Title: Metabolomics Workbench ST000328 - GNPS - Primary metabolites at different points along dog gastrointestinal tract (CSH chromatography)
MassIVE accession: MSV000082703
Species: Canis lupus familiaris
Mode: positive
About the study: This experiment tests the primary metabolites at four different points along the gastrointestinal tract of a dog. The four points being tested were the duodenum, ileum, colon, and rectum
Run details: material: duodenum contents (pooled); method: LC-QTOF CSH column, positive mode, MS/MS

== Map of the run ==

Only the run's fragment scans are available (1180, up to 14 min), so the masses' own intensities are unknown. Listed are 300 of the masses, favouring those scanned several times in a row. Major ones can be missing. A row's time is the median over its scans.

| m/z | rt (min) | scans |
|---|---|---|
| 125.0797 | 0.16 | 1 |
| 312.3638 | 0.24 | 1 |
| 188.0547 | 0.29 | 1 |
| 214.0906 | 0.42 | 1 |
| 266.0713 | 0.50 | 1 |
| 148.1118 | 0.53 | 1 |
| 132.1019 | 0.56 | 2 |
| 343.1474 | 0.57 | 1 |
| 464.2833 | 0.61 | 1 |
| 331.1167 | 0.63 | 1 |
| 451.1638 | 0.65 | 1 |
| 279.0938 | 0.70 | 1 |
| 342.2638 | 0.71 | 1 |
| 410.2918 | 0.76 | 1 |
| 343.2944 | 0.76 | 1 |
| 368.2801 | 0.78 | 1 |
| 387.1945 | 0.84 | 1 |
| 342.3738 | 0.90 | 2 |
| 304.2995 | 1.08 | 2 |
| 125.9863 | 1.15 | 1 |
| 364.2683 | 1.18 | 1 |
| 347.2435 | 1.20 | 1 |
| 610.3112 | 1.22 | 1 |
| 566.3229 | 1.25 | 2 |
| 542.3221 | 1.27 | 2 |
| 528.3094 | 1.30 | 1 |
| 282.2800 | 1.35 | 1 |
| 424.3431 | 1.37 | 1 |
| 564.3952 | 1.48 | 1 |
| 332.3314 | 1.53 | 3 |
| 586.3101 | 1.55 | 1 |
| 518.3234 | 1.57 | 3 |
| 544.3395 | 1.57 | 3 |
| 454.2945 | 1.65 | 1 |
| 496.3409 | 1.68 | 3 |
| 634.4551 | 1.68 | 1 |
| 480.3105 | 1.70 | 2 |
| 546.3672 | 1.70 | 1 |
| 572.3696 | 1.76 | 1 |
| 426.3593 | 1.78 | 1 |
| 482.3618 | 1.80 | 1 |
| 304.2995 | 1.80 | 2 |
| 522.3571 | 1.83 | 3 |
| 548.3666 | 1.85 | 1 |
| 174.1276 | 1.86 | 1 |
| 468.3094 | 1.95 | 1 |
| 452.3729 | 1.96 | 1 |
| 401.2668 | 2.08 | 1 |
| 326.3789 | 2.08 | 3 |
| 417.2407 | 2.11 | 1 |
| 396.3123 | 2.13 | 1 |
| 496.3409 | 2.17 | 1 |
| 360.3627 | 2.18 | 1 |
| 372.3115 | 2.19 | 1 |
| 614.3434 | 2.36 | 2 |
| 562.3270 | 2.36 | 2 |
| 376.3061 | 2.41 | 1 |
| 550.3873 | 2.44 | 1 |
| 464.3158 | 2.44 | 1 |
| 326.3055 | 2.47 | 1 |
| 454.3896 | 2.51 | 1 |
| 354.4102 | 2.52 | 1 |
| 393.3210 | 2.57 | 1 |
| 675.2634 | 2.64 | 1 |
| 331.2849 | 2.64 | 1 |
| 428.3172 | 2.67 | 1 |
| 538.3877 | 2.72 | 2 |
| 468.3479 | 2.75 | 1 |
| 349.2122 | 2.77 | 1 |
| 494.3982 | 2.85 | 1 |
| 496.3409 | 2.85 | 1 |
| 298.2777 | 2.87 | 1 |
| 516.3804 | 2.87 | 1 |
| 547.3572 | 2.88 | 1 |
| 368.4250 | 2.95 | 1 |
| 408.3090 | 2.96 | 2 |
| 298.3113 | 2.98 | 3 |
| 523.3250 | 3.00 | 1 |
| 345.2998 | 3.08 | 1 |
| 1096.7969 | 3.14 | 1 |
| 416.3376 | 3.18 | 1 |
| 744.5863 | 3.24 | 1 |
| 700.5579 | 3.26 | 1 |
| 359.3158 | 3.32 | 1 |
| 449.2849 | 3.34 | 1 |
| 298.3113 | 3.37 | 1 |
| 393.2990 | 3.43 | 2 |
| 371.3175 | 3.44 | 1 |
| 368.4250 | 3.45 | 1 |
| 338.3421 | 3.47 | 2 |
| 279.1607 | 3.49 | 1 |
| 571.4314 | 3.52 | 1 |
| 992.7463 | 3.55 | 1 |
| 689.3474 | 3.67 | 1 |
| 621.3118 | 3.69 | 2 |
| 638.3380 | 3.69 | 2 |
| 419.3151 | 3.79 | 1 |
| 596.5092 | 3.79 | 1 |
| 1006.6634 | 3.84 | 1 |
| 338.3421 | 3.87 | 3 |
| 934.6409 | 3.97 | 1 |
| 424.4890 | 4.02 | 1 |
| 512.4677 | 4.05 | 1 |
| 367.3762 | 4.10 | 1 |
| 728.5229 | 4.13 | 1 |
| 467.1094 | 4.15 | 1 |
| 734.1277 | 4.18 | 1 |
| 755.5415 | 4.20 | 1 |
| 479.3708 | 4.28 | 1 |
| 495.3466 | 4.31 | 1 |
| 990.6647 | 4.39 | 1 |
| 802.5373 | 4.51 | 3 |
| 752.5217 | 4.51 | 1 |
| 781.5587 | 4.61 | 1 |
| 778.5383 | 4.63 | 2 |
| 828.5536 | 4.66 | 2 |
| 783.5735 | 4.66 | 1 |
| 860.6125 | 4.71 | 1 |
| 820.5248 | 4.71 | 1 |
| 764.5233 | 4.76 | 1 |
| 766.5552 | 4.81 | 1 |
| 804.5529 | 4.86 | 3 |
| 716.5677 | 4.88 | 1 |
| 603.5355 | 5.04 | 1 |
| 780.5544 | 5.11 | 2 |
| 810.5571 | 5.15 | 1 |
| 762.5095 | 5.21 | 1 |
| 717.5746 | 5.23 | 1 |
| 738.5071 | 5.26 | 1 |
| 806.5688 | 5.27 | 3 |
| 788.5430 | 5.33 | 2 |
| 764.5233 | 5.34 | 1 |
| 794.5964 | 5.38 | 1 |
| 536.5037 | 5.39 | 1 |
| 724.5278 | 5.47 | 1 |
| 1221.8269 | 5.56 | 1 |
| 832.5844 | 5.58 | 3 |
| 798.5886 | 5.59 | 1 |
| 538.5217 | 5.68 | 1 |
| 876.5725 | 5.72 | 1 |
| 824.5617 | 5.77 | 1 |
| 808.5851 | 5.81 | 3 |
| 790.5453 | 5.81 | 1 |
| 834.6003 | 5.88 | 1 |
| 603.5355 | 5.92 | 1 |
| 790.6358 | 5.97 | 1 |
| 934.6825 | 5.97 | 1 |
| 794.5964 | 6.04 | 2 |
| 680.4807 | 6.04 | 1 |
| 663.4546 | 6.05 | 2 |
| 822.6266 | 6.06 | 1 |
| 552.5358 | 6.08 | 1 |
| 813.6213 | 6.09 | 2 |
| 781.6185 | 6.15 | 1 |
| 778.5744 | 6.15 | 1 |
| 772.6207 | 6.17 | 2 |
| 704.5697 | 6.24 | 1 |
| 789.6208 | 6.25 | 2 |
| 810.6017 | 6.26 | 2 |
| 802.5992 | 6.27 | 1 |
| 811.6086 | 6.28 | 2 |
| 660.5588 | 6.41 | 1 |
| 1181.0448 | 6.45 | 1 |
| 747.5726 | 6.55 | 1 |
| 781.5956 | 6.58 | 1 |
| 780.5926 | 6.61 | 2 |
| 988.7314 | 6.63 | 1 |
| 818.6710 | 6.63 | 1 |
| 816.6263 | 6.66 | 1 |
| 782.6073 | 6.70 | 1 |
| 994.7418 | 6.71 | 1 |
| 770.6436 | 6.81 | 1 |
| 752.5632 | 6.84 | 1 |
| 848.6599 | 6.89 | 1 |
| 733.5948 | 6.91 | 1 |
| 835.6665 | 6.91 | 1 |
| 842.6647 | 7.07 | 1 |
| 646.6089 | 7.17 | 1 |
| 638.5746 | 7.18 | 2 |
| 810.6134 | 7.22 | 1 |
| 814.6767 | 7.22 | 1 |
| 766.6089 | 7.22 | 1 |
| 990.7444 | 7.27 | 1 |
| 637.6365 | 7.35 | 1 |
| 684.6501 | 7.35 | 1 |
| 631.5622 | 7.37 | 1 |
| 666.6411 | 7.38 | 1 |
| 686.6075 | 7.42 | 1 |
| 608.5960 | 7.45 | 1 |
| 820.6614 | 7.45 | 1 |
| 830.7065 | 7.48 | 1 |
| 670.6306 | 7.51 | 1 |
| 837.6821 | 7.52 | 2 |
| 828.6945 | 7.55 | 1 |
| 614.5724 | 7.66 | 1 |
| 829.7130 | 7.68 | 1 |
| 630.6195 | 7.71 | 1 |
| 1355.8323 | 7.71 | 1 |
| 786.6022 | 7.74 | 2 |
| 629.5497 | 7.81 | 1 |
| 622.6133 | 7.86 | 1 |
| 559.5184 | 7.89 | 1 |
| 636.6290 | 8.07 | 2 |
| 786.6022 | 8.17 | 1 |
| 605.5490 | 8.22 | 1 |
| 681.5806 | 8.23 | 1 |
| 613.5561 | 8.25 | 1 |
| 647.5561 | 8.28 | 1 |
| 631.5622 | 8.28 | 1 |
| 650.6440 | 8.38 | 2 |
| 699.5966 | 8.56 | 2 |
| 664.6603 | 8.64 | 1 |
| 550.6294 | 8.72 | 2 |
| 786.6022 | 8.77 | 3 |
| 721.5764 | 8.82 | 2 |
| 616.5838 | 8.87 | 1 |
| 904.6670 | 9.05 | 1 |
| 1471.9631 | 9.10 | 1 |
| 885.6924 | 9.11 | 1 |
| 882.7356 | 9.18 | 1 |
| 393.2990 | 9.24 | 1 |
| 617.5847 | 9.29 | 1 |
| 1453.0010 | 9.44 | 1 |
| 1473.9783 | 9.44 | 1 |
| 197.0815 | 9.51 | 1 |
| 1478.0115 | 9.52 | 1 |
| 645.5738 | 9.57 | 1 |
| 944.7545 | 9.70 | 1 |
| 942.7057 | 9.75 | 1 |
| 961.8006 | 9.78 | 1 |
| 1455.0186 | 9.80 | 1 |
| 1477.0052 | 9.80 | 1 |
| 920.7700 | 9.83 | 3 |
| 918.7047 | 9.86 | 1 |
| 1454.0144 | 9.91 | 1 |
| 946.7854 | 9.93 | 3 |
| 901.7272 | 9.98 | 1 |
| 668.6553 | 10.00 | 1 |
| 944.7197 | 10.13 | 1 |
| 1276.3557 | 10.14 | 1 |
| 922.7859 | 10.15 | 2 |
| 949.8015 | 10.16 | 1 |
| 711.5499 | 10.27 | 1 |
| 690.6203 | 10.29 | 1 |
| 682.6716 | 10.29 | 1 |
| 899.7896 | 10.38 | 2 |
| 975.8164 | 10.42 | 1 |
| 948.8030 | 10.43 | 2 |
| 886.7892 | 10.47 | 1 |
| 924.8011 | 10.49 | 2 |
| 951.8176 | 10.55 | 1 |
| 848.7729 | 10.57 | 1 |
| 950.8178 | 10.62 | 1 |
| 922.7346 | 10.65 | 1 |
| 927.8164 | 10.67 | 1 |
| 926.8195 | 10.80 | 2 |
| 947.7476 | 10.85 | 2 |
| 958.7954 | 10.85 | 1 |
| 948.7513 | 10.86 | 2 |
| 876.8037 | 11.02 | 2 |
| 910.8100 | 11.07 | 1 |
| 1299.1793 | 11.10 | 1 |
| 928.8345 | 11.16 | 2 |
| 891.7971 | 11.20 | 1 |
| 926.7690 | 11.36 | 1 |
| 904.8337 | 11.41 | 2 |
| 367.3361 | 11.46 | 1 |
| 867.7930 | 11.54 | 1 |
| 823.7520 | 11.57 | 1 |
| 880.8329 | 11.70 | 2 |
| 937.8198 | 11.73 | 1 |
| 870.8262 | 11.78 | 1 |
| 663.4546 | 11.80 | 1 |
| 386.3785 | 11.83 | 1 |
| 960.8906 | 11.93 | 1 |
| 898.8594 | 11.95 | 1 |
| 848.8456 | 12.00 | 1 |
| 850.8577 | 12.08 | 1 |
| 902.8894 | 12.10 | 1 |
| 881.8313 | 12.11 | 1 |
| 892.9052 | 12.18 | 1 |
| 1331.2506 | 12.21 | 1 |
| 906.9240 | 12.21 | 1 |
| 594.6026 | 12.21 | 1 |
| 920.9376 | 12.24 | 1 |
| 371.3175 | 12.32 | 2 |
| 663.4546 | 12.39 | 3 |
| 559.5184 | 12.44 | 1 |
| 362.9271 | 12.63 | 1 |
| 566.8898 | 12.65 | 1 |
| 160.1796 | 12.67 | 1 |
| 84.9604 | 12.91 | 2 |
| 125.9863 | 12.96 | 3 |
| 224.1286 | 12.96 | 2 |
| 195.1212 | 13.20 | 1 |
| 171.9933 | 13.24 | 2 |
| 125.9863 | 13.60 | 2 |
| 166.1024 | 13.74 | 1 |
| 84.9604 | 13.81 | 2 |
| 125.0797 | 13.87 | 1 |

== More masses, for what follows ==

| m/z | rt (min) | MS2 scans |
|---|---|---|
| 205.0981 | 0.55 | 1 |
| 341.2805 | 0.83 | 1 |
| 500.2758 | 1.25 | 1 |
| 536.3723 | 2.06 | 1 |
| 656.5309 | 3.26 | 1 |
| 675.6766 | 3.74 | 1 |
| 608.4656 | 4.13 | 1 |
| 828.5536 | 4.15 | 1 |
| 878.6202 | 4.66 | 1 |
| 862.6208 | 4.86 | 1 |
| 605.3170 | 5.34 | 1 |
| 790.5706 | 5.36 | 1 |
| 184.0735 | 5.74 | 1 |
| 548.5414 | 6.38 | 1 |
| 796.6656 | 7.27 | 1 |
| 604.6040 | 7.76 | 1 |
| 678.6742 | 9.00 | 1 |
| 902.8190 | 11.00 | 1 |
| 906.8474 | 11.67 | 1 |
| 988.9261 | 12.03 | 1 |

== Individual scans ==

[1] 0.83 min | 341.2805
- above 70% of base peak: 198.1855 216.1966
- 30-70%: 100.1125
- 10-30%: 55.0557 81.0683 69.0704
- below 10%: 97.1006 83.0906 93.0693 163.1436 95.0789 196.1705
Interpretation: Tentative: CUDA (internal standard) (C19H36N2O3, [M+H]+), C1CCCC(NC(=O)NCCCCCCCCCCCC(=O)O)C1, or a close isomer. Chain isomers are possible.
Fragment ions: m/z 69.0704 C5H9+; m/z 93.0693 C7H9+; m/z 97.1006 C7H13+; m/z 100.1125 C6H14N+; m/z 163.1436 C7H19N2O2+; m/z 196.1705 C12H22NO+; m/z 198.1855 C12H24NO+; m/z 216.1966 C12H26NO2+

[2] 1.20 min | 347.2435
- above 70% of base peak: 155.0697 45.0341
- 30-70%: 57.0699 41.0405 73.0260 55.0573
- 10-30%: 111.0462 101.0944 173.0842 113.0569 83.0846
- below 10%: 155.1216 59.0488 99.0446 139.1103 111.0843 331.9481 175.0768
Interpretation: [M+H]+ of C18H34O6; best candidate, uncertain: bis(2-butoxyethyl) hexanedioate, CCCCOCCOC(=O)CCCCC(=O)OCCOCCCC. This scan alone may not settle the call. Estimated probability 0.50.
Structure candidates for C18H34O6 [M+H]+, most likely first: bis(2-butoxyethyl) hexanedioate, CCCCOCCOC(=O)CCCCC(=O)OCCOCCCC 50%; bis(2-butan-2-yloxyethyl) hexanedioate, CCC(C)OCCOC(=O)CCCCC(=O)OCCOC(C)CC 3%; 6-O-[2-(2-butoxyethoxy)ethyl] 1-O-butyl hexanedioate, CCCCOCCOCCOC(=O)CCCCC(=O)OCCCC 3%; none of these 44%
Fragment ions: m/z 45.0341 C2H5O+; m/z 57.0699 C4H9+; m/z 59.0488 C3H7O+; m/z 83.0846 C6H11+; m/z 99.0446 C5H7O2+; m/z 155.0697 C8H11O3+

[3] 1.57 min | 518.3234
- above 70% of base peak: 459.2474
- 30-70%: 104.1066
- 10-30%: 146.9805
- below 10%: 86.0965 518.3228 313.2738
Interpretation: [M+Na]+ of LPC 16:0, C24H50NO7P; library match, given at the level the spectrum supports.
Fragment ions: m/z 86.0965 C5H12N+; m/z 104.1066 C5H14NO+; m/z 313.2738 C19H37O3+; m/z 459.2474 C21H41NaO7P+; m/z 518.3228 precursor

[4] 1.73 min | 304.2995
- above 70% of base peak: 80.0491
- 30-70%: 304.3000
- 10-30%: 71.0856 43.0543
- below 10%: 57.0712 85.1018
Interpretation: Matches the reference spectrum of Cetylpyridinium. Formula C21H38N, ion [M]+, structure CCCCCCCCCCCCCCCC[n+]1ccccc1. Chain isomers are possible.
Fragment ions: m/z 43.0543 C3H7+; m/z 71.0856 C5H11+; m/z 80.0491 C5H6N+; m/z 85.1018 C6H13+; m/z 304.3000 precursor

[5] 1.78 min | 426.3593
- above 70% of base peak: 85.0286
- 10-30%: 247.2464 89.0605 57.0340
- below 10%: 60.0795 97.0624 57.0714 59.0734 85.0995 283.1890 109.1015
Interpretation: Fragments are those of a acylcarnitine. Mass fits CAR 18:1, C25H47NO4, as [M+H]+. Double-bond position and branching are not determined.
Fragment ions: m/z 57.0340 C3H5O+; m/z 85.0286 C4H5O2+; m/z 109.1015 C8H13+; m/z 283.1890 C16H27O4+

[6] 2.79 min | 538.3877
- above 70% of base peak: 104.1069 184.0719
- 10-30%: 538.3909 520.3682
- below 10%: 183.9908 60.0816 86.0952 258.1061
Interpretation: lysophosphatidylcholine; LPC 19:0; C27H56NO7P; [M+H]+. Branching and the place of the chain on the backbone are not determined.
Fragment ions: m/z 60.0816 C3H10N+; m/z 104.1069 C5H14NO+; m/z 538.3909 precursor

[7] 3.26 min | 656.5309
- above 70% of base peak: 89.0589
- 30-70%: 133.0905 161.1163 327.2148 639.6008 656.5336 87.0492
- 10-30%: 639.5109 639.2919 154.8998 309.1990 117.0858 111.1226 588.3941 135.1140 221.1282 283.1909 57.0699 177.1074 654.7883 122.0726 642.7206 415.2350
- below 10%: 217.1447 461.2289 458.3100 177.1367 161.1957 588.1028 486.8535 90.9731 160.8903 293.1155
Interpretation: [M+NH4]+ of C34H70O10; a weak lead is CCCCCCCCCCCCCCCCOCCOCCOCCOCCOCCOCCOCCOCCOCCO or something close to it. Much of the strong signal is not assigned to this ion.

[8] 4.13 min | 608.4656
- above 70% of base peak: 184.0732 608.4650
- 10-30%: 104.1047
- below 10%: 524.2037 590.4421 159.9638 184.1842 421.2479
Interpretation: A weak lead: LPC 24:0, C32H66NO7P, [M+H]+. This scan alone may not settle the call. Estimated probability 0.67.
Fragment ions: m/z 184.0732 C5H15NO4P+; m/z 608.4650 precursor

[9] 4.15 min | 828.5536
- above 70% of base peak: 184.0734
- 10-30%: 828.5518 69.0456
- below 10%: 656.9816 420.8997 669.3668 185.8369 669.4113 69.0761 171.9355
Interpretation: [M+H]+ of PC 40:9, C48H78NO8P (rule-based lipid annotation). Only the total of carbons and double bonds is known.
Fragment ions: m/z 184.0734 C5H15NO4P+; m/z 828.5518 precursor

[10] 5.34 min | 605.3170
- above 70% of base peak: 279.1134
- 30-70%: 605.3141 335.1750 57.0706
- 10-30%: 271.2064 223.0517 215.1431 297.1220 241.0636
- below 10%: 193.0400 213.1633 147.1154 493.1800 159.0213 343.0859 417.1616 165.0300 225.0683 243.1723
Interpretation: C33H50O6P2, [M+H]+: Bis (2,4-di-tert-butylphenyl) pentaerythritol diphosphite or an isomer (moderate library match). CC(C)(C)c1ccc(OP2OCC3(CO2)COP(Oc2ccc(C(C)(C)C)cc2C(C)(C)C)OC3)c(C(C)(C)C)c1.
Fragment ions: m/z 213.1633 C16H21+; m/z 215.1431 C15H19O+; m/z 223.0517 C11H12O3P+; m/z 271.2064 C19H27O+; m/z 335.1750 C12H33O6P2+; m/z 605.3141 precursor

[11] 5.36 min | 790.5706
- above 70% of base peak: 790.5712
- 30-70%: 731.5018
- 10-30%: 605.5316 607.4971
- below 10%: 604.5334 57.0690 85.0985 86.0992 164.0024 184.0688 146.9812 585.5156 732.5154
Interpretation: A weak lead: PC O-36:4, C44H82NO7P, [M+Na]+. Estimated probability 0.59.
Fragment ions: m/z 57.0690 C4H9+; m/z 146.9812 C2H5NaO4P+; m/z 731.5018 C41H73NaO7P+; m/z 790.5712 precursor

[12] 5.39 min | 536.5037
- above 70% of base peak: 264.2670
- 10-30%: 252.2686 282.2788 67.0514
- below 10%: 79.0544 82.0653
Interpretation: Level 3: Cer 18:1;O2/16:1 | C34H65NO3 | [M+H]+.
Fragment ions: m/z 79.0544 C6H7+; m/z 82.0653 C5H8N+; m/z 252.2686 C17H34N+; m/z 264.2670 C18H34N+; m/z 282.2788 C18H36NO+

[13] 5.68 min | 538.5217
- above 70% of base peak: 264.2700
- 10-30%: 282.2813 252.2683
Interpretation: Fragments are those of a ceramide. Mass fits Cer 18:1;O2/16:0, C34H67NO3, as [M+H]+.
Fragment ions: m/z 252.2683 C17H34N+; m/z 264.2700 C18H34N+

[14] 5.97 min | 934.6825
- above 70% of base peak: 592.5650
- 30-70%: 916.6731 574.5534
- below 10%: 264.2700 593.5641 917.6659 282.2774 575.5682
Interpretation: Likely the lipid Hex2Cer 38:1;O3 (C50H95NO14, [M+H]+). Estimated probability 0.76.
Fragment ions: m/z 264.2700 C18H34N+; m/z 574.5534 C38H72NO2+; m/z 592.5650 C38H74NO3+; m/z 916.6731 C50H94NO13+

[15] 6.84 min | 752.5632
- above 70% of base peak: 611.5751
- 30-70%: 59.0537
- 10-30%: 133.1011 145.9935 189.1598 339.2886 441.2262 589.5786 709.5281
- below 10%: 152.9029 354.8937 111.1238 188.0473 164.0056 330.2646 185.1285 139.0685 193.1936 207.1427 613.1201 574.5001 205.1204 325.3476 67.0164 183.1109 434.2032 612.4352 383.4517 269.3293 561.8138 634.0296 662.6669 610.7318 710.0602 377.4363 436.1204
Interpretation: A weak lead: PE O-36:2, C41H80NO7P, [M+Na]+. This ion alone may not settle the call. Estimated probability 0.54.
Fragment ions: m/z 67.0164 C2H4NaO+; m/z 133.1011 C10H13+; m/z 205.1204 C11H18NaO2+; m/z 325.3476 C22H45O+; m/z 330.2646 C18H36NO4+; m/z 574.5001 C40H64NO+; m/z 611.5751 C40H76NaO2+

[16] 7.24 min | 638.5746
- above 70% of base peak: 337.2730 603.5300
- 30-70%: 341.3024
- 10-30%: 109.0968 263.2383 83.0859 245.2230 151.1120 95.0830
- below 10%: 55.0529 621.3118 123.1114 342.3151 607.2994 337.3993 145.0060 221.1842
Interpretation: Fragments are those of a diacylglycerol. Mass fits DG 18:0_18:2, C39H72O5, as [M+NH4]+. Double-bond positions are not determined.
Fragment ions: m/z 83.0859 C6H11+; m/z 151.1120 C10H15O+; m/z 263.2383 C18H31O+; m/z 337.2730 C21H37O3+; m/z 342.3151 C24H40N+

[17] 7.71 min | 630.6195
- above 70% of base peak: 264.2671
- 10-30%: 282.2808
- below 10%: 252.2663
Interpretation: Fragments are those of a ceramide. Mass fits Cer 18:1;O2/24:1, C42H81NO3, as [M+H-H2O]+. Double-bond positions are not determined.
Fragment ions: m/z 264.2671 C18H34N+; m/z 282.2808 C18H36NO+

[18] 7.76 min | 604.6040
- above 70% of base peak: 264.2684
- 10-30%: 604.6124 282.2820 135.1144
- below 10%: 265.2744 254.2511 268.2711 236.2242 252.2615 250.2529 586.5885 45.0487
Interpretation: [M+H-H2O]+ of Cer 18:1;O2/22:0, C40H79NO3 (rule-based lipid annotation). Double-bond positions are not determined.
Fragment ions: m/z 250.2529 C17H32N+; m/z 264.2684 C18H34N+

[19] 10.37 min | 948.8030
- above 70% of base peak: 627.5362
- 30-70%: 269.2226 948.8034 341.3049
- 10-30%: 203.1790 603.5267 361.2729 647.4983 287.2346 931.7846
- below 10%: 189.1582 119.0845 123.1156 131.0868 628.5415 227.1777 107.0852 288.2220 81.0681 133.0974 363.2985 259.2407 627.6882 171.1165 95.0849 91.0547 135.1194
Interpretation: [M+NH4]+ of TG 58:8, C61H102O6 (rule-based lipid annotation). Sum composition; the individual chains are not resolved.
Fragment ions: m/z 91.0547 C7H7+; m/z 95.0849 C7H11+; m/z 107.0852 C8H11+; m/z 171.1165 C13H15+; m/z 203.1790 C15H23+; m/z 259.2407 C19H31+; m/z 341.3049 C21H41O3+; m/z 361.2729 C23H37O3+; m/z 627.5362 C41H71O4+; m/z 948.8034 precursor

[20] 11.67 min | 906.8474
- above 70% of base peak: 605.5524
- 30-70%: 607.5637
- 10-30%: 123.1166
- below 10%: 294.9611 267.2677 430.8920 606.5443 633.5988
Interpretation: triacylglycerol; TG 54:1; C57H108O6; [M+NH4]+.
Fragment ions: m/z 123.1166 C9H15+; m/z 267.2677 C18H35O+; m/z 605.5524 C39H73O4+; m/z 606.5443 C38H72NO4+; m/z 607.5637 C39H75O4+

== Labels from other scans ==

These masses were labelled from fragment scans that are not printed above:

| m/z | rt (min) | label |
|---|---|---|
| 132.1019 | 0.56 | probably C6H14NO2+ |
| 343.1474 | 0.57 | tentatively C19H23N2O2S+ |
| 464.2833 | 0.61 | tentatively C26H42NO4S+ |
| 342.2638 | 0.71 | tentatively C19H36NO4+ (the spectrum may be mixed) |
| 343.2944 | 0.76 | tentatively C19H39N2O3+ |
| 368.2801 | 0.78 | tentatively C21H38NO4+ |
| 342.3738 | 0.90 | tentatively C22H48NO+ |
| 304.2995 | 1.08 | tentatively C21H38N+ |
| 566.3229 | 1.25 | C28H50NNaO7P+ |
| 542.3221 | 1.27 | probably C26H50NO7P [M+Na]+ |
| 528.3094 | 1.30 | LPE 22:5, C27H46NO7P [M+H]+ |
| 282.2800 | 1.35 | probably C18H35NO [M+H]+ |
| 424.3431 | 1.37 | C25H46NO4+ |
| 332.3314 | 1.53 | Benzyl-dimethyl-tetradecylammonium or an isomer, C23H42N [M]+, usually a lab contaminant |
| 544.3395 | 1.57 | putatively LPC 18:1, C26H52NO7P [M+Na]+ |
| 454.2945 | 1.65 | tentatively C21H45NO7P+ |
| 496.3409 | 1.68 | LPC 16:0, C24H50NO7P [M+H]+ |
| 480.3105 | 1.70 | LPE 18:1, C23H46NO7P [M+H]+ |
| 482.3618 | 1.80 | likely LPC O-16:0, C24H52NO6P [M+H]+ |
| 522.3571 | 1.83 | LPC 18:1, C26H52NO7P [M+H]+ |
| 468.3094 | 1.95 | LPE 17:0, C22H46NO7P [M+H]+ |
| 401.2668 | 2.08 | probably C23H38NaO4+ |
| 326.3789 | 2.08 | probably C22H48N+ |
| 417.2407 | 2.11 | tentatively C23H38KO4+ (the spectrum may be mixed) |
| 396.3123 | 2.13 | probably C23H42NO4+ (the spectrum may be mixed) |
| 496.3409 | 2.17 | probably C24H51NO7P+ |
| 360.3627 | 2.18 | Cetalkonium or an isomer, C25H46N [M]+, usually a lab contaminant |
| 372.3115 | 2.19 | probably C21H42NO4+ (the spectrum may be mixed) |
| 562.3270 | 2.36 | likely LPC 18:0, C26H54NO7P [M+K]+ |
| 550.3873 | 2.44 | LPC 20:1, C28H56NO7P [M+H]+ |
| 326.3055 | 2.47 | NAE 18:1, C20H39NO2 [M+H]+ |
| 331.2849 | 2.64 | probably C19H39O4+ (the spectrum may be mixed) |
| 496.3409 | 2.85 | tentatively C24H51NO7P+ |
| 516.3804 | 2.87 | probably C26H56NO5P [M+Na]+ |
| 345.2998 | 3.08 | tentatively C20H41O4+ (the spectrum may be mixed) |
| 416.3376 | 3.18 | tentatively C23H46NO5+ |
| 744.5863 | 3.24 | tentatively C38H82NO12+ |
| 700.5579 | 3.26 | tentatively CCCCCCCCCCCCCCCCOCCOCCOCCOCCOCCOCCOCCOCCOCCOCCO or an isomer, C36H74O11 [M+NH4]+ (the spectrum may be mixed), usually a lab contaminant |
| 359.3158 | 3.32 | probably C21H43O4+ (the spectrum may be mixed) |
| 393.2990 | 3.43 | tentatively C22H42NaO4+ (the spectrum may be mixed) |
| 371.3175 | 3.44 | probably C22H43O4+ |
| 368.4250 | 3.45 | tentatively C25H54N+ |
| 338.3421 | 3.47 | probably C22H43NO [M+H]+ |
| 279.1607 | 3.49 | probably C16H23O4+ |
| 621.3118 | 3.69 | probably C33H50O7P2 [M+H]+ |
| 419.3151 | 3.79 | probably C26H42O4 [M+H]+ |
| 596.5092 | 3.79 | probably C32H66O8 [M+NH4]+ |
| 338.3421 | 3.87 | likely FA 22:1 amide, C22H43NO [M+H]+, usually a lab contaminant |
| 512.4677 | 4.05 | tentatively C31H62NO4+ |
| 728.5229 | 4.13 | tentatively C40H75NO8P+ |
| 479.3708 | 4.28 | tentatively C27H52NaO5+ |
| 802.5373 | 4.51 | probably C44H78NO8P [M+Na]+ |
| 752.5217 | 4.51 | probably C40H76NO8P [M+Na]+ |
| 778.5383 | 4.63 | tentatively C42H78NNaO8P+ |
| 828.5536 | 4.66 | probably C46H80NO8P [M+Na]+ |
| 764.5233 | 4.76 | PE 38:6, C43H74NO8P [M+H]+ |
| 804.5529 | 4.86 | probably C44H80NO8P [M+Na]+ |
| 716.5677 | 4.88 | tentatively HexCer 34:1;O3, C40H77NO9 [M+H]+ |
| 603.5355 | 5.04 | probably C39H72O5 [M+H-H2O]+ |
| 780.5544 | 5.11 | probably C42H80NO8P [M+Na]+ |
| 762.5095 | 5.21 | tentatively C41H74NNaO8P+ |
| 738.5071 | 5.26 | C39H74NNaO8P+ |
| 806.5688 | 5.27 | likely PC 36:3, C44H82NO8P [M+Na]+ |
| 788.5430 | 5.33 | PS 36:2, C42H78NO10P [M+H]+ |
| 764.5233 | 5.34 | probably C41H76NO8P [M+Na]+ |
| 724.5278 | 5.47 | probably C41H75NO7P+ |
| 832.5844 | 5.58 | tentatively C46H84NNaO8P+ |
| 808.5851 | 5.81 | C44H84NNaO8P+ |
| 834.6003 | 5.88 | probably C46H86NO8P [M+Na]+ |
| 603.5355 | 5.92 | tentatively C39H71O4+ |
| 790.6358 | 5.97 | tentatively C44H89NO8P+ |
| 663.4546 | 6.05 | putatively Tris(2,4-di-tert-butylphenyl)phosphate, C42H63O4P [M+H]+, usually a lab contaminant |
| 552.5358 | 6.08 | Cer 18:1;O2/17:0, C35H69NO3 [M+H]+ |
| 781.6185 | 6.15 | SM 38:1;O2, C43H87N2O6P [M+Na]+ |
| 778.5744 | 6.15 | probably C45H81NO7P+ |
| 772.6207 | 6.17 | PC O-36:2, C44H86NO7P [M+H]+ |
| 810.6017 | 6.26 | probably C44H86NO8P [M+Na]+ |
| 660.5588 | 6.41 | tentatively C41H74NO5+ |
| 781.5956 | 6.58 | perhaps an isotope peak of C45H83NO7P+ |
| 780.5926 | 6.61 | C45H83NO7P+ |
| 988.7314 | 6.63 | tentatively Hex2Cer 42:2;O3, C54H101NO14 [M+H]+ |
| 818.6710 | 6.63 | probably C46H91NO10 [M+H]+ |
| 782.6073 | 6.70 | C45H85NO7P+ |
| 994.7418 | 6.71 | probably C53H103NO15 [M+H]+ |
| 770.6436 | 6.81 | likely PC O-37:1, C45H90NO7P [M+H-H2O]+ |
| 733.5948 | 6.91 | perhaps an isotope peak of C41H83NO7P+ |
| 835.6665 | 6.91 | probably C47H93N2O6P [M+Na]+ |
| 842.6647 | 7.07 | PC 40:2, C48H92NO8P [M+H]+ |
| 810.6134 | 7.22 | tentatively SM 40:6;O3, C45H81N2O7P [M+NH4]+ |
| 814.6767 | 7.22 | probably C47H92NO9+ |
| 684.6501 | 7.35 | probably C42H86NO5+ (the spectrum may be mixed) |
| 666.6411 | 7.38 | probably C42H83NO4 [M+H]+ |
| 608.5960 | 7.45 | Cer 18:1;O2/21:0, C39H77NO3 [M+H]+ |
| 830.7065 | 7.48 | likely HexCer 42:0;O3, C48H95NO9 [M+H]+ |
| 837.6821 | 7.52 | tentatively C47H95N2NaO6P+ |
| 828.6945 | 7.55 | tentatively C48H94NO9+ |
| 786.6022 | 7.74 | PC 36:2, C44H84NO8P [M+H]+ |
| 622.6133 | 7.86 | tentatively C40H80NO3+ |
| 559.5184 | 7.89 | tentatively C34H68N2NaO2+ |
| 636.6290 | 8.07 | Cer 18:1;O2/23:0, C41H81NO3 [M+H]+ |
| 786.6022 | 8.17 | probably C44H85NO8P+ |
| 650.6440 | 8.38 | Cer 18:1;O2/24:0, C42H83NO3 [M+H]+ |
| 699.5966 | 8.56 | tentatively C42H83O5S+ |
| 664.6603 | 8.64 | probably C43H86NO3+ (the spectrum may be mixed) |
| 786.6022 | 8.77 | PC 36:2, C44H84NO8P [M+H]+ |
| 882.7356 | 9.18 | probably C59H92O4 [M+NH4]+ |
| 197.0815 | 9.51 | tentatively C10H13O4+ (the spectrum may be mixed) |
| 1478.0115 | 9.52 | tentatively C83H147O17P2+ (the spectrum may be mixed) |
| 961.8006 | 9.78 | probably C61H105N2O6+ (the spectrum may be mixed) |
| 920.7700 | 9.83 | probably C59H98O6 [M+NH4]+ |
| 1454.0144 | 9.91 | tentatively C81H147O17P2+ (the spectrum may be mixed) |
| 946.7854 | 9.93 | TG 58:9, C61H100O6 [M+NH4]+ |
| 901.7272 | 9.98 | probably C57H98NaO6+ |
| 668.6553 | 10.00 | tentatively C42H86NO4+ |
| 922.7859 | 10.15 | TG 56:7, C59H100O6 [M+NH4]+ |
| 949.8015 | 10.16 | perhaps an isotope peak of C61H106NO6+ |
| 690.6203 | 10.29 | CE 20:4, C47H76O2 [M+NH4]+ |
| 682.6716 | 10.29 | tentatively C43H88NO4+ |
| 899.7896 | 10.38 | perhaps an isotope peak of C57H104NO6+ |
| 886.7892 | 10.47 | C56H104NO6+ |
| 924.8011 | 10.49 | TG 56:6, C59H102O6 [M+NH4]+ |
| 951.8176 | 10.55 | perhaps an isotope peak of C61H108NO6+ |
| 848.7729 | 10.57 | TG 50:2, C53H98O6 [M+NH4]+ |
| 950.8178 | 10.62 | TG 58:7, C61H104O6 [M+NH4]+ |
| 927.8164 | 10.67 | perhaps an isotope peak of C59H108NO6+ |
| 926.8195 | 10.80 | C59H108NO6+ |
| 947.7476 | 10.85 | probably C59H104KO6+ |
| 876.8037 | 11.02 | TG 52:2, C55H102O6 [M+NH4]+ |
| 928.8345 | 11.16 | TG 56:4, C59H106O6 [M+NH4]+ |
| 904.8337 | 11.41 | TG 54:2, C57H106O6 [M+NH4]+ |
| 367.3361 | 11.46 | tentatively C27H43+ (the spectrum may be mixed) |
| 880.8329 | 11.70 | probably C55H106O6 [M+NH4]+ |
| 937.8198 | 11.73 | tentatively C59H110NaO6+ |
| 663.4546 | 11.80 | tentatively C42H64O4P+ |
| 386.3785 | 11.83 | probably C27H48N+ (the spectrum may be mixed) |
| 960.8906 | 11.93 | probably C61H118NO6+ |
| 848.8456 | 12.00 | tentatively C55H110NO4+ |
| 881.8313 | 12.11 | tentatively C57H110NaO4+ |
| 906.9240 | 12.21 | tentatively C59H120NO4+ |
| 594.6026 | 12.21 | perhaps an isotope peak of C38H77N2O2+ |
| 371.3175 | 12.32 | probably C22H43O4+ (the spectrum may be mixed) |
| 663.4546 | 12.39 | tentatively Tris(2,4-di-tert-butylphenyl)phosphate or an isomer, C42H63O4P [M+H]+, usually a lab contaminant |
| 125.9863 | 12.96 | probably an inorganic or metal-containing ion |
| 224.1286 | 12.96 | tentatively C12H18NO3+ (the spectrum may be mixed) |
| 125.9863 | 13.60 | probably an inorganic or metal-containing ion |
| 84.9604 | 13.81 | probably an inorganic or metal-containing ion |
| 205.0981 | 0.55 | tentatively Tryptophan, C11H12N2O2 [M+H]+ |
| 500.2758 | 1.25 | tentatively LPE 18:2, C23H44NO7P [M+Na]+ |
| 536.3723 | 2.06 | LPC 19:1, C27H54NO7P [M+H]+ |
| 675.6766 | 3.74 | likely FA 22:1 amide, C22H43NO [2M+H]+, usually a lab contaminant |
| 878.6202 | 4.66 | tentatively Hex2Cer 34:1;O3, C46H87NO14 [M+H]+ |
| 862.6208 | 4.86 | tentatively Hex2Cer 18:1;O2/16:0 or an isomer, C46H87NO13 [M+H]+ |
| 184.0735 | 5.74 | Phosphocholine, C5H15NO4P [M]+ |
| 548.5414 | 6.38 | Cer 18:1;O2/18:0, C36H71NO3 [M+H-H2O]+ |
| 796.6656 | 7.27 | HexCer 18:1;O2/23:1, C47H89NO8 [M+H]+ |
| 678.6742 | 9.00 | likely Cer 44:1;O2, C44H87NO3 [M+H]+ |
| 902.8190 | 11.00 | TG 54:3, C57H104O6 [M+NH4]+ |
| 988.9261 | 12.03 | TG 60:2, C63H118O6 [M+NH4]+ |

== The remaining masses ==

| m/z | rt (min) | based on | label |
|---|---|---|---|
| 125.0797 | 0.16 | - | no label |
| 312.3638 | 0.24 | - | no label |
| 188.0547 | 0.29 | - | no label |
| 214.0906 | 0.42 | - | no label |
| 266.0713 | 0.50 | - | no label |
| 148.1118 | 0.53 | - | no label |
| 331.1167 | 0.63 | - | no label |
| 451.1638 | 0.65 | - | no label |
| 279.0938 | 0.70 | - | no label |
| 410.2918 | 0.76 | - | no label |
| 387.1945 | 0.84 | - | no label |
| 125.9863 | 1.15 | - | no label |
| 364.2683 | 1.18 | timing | probably [M+NH4]+ of the molecule that gives 347.2435 (tentatively bis(2-butoxyethyl) hexanedioate), usually a lab contaminant |
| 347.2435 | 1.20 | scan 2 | tentatively bis(2-butoxyethyl) hexanedioate, C18H34O6 [M+H]+, usually a lab contaminant |
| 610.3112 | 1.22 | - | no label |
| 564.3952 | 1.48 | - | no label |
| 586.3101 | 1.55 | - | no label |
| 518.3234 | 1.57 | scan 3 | putatively LPC 16:0, C24H50NO7P [M+Na]+ |
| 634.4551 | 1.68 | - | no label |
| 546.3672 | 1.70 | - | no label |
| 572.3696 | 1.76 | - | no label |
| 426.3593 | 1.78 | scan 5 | CAR 18:1, C25H47NO4 [M+H]+ |
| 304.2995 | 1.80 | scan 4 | putatively Cetylpyridinium or an isomer, C21H38N [M]+, usually a lab contaminant |
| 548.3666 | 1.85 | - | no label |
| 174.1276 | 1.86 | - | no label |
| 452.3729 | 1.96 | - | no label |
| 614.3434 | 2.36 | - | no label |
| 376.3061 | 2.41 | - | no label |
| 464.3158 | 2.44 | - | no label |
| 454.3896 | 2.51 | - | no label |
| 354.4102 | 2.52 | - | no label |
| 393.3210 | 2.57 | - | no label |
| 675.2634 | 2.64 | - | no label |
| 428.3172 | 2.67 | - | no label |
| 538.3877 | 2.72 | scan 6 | LPC 19:0, C27H56NO7P [M+H]+ |
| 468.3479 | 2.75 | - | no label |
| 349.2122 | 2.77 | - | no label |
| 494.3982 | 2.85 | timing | probably [M+H]+ of the molecule that gives 516.3804 (C26H56NO5P) |
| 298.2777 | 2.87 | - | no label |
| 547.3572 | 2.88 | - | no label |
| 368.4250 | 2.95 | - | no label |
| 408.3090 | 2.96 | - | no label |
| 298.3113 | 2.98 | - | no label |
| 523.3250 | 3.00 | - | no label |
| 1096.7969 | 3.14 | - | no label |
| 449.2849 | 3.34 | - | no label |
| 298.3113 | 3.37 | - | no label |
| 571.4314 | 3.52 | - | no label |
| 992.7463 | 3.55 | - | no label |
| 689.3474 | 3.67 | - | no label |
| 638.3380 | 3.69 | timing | probably [M+NH4]+ of the molecule that gives 621.3118 (C33H50O7P2) |
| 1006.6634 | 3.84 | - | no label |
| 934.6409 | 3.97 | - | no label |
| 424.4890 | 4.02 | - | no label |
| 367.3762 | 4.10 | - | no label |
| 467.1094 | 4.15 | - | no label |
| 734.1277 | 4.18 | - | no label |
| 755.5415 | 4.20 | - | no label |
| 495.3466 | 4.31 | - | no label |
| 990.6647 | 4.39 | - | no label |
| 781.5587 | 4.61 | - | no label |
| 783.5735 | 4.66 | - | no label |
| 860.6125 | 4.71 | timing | probably [M+H-H2O]+ of the molecule that gives 878.6202 (tentatively Hex2Cer 34:1;O3) |
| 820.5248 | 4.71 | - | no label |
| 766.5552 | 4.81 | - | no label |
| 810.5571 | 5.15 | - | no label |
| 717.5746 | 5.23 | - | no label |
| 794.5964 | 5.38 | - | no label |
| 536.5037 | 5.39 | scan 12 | Cer 18:1;O2/16:1, C34H65NO3 [M+H]+ |
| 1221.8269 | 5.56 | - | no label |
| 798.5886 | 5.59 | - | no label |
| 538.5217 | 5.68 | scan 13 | Cer 18:1;O2/16:0, C34H67NO3 [M+H]+ |
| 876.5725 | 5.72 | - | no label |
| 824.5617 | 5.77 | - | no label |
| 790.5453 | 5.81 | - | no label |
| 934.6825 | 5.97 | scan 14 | likely Hex2Cer 38:1;O3, C50H95NO14 [M+H]+ |
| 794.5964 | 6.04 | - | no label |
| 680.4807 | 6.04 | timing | probably [M+NH4]+ of the molecule that gives 663.4546 (putatively Tris(2,4-di-tert-butylphenyl)phosphate), usually a lab contaminant |
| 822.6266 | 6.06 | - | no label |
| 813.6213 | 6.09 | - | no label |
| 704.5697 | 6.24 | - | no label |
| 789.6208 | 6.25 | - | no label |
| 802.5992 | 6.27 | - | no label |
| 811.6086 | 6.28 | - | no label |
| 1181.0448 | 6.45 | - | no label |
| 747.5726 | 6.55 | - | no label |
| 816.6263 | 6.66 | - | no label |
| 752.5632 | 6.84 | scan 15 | tentatively PE O-36:2, C41H80NO7P [M+Na]+ |
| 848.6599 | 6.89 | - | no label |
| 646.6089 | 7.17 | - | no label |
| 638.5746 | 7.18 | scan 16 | DG 18:0_18:2, C39H72O5 [M+NH4]+ |
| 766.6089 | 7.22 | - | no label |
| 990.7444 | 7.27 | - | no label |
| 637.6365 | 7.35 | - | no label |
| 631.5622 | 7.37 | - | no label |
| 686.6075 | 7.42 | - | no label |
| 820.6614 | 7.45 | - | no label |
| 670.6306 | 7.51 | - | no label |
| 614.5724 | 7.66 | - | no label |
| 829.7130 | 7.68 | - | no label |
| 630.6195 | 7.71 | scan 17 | Cer 18:1;O2/24:1, C42H81NO3 [M+H-H2O]+ |
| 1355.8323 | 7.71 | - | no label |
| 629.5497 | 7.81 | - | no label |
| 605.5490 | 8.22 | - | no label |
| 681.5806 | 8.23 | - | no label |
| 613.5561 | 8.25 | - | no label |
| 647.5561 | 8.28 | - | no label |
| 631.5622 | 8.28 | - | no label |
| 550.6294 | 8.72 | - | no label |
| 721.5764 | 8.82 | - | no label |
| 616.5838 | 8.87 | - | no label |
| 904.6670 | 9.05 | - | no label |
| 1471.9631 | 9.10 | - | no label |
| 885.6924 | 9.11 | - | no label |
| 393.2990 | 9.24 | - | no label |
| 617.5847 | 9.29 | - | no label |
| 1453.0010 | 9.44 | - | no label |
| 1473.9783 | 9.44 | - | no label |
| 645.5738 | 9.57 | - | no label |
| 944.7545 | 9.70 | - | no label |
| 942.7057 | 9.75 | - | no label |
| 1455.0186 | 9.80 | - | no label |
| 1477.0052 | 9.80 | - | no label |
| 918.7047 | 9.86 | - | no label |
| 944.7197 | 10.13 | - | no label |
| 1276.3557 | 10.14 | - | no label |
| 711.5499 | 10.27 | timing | probably [M+K]+ of the molecule that gives 690.6203 (CE 20:4) |
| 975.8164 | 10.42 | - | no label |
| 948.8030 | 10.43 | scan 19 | TG 58:8, C61H102O6 [M+NH4]+ |
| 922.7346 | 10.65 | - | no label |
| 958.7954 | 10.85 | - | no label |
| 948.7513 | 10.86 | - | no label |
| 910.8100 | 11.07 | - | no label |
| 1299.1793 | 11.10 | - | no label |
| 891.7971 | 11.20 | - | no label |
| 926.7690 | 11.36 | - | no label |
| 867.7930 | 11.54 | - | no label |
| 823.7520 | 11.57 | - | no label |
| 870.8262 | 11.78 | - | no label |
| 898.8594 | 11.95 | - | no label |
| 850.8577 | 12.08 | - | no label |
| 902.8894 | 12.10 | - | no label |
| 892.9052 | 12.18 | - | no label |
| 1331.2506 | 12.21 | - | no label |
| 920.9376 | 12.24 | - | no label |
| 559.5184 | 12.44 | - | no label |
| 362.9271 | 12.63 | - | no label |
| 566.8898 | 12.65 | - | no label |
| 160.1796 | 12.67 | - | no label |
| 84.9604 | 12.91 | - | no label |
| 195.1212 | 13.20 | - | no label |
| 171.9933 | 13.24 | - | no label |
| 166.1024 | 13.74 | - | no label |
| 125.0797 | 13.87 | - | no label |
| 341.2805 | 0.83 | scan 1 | tentatively CUDA (internal standard) or an isomer, C19H36N2O3 [M+H]+, often an added standard |
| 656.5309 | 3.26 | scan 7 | tentatively CCCCCCCCCCCCCCCCOCCOCCOCCOCCOCCOCCOCCOCCOCCO or an isomer, C34H70O10 [M+NH4]+ (the spectrum may be mixed), usually a lab contaminant |
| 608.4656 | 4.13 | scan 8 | tentatively LPC 24:0, C32H66NO7P [M+H]+ |
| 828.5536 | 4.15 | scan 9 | PC 40:9, C48H78NO8P [M+H]+ |
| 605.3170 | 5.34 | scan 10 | tentatively Bis (2,4-di-tert-butylphenyl) pentaerythritol diphosphite or an isomer, C33H50O6P2 [M+H]+, usually a lab contaminant |
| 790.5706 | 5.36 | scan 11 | tentatively PC O-36:4, C44H82NO7P [M+Na]+ |
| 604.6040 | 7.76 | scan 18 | Cer 18:1;O2/22:0, C40H79NO3 [M+H-H2O]+ |
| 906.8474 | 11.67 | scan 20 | TG 54:1, C57H108O6 [M+NH4]+ |

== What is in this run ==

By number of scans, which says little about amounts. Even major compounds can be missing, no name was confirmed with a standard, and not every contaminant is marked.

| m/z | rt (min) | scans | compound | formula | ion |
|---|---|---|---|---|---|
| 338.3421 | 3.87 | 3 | likely FA 22:1 amide, usually a lab contaminant | C22H43NO | [M+H]+ |
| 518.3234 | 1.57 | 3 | putatively LPC 16:0 | C24H50NO7P | [M+Na]+ |
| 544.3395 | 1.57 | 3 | putatively LPC 18:1 | C26H52NO7P | [M+Na]+ |
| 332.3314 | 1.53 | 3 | Benzyl-dimethyl-tetradecylammonium or an isomer, usually a lab contaminant | C23H42N | [M]+ |
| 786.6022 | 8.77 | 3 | PC 36:2 | C44H84NO8P | [M+H]+ |
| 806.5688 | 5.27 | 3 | likely PC 36:3 | C44H82NO8P | [M+Na]+ |
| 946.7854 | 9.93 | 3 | TG 58:9 | C61H100O6 | [M+NH4]+ |
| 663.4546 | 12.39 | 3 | tentatively Tris(2,4-di-tert-butylphenyl)phosphate or an isomer, usually a lab contaminant | C42H63O4P | [M+H]+ |
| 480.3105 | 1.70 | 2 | LPE 18:1 | C23H46NO7P | [M+H]+ |
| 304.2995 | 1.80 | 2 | putatively Cetylpyridinium or an isomer, usually a lab contaminant | C21H38N | [M]+ |
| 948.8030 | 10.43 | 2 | TG 58:8 | C61H102O6 | [M+NH4]+ |
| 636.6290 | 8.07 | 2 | Cer 18:1;O2/23:0 | C41H81NO3 | [M+H]+ |
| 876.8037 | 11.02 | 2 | TG 52:2 | C55H102O6 | [M+NH4]+ |
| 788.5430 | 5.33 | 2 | PS 36:2 | C42H78NO10P | [M+H]+ |
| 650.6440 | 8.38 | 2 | Cer 18:1;O2/24:0 | C42H83NO3 | [M+H]+ |
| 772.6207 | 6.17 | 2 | PC O-36:2 | C44H86NO7P | [M+H]+ |
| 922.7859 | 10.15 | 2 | TG 56:7 | C59H100O6 | [M+NH4]+ |
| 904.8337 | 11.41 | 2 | TG 54:2 | C57H106O6 | [M+NH4]+ |
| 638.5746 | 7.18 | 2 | DG 18:0_18:2 | C39H72O5 | [M+NH4]+ |
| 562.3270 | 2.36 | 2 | likely LPC 18:0 | C26H54NO7P | [M+K]+ |
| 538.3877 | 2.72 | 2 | LPC 19:0 | C27H56NO7P | [M+H]+ |
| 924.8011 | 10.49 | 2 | TG 56:6 | C59H102O6 | [M+NH4]+ |
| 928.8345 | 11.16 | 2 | TG 56:4 | C59H106O6 | [M+NH4]+ |
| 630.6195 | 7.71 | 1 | Cer 18:1;O2/24:1 | C42H81NO3 | [M+H-H2O]+ |
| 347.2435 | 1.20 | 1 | tentatively bis(2-butoxyethyl) hexanedioate, usually a lab contaminant | C18H34O6 | [M+H]+ |
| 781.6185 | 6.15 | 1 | SM 38:1;O2 | C43H87N2O6P | [M+Na]+ |
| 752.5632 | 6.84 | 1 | tentatively PE O-36:2 | C41H80NO7P | [M+Na]+ |
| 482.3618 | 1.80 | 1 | likely LPC O-16:0 | C24H52NO6P | [M+H]+ |
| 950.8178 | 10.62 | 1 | TG 58:7 | C61H104O6 | [M+NH4]+ |
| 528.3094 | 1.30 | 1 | LPE 22:5 | C27H46NO7P | [M+H]+ |
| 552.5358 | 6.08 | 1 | Cer 18:1;O2/17:0 | C35H69NO3 | [M+H]+ |
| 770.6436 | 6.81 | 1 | likely PC O-37:1 | C45H90NO7P | [M+H-H2O]+ |
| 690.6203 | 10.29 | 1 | CE 20:4 | C47H76O2 | [M+NH4]+ |
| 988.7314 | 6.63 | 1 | tentatively Hex2Cer 42:2;O3 | C54H101NO14 | [M+H]+ |
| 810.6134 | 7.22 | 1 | tentatively SM 40:6;O3 | C45H81N2O7P | [M+NH4]+ |
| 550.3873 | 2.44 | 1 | LPC 20:1 | C28H56NO7P | [M+H]+ |
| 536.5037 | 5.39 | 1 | Cer 18:1;O2/16:1 | C34H65NO3 | [M+H]+ |
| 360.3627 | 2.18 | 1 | Cetalkonium or an isomer, usually a lab contaminant | C25H46N | [M]+ |
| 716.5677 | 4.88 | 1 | tentatively HexCer 34:1;O3 | C40H77NO9 | [M+H]+ |
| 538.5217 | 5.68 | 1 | Cer 18:1;O2/16:0 | C34H67NO3 | [M+H]+ |
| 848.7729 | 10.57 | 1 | TG 50:2 | C53H98O6 | [M+NH4]+ |
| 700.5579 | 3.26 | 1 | tentatively CCCCCCCCCCCCCCCCOCCOCCOCCOCCOCCOCCOCCOCCOCCOCCO or an isomer (the spectrum may be mixed), usually a lab contaminant | C36H74O11 | [M+NH4]+ |
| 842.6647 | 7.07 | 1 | PC 40:2 | C48H92NO8P | [M+H]+ |
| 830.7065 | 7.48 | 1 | likely HexCer 42:0;O3 | C48H95NO9 | [M+H]+ |
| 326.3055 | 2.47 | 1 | NAE 18:1 | C20H39NO2 | [M+H]+ |
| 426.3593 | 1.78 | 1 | CAR 18:1 | C25H47NO4 | [M+H]+ |
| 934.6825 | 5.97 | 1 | likely Hex2Cer 38:1;O3 | C50H95NO14 | [M+H]+ |
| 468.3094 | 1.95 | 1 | LPE 17:0 | C22H46NO7P | [M+H]+ |
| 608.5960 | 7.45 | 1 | Cer 18:1;O2/21:0 | C39H77NO3 | [M+H]+ |
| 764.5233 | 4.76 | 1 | PE 38:6 | C43H74NO8P | [M+H]+ |
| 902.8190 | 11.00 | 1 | TG 54:3 | C57H104O6 | [M+NH4]+ |
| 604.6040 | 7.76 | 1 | Cer 18:1;O2/22:0 | C40H79NO3 | [M+H-H2O]+ |
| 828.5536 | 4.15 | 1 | PC 40:9 | C48H78NO8P | [M+H]+ |
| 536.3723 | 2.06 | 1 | LPC 19:1 | C27H54NO7P | [M+H]+ |
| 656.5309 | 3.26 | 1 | tentatively CCCCCCCCCCCCCCCCOCCOCCOCCOCCOCCOCCOCCOCCOCCO or an isomer (the spectrum may be mixed), usually a lab contaminant | C34H70O10 | [M+NH4]+ |
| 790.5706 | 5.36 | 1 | tentatively PC O-36:4 | C44H82NO7P | [M+Na]+ |
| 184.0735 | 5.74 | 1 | Phosphocholine | C5H15NO4P | [M]+ |
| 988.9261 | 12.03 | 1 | TG 60:2 | C63H118O6 | [M+NH4]+ |
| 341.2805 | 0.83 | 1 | tentatively CUDA (internal standard) or an isomer, often an added standard | C19H36N2O3 | [M+H]+ |
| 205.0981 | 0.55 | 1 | tentatively Tryptophan | C11H12N2O2 | [M+H]+ |
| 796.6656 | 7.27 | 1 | HexCer 18:1;O2/23:1 | C47H89NO8 | [M+H]+ |
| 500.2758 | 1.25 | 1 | tentatively LPE 18:2 | C23H44NO7P | [M+Na]+ |
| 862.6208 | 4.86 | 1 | tentatively Hex2Cer 18:1;O2/16:0 or an isomer | C46H87NO13 | [M+H]+ |
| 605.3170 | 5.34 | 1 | tentatively Bis (2,4-di-tert-butylphenyl) pentaerythritol diphosphite or an isomer, usually a lab contaminant | C33H50O6P2 | [M+H]+ |
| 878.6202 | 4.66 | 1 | tentatively Hex2Cer 34:1;O3 | C46H87NO14 | [M+H]+ |
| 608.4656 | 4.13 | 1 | tentatively LPC 24:0 | C32H66NO7P | [M+H]+ |
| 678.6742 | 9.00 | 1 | likely Cer 44:1;O2 | C44H87NO3 | [M+H]+ |
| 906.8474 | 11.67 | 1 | TG 54:1 | C57H108O6 | [M+NH4]+ |
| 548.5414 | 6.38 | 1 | Cer 18:1;O2/18:0 | C36H71NO3 | [M+H-H2O]+ |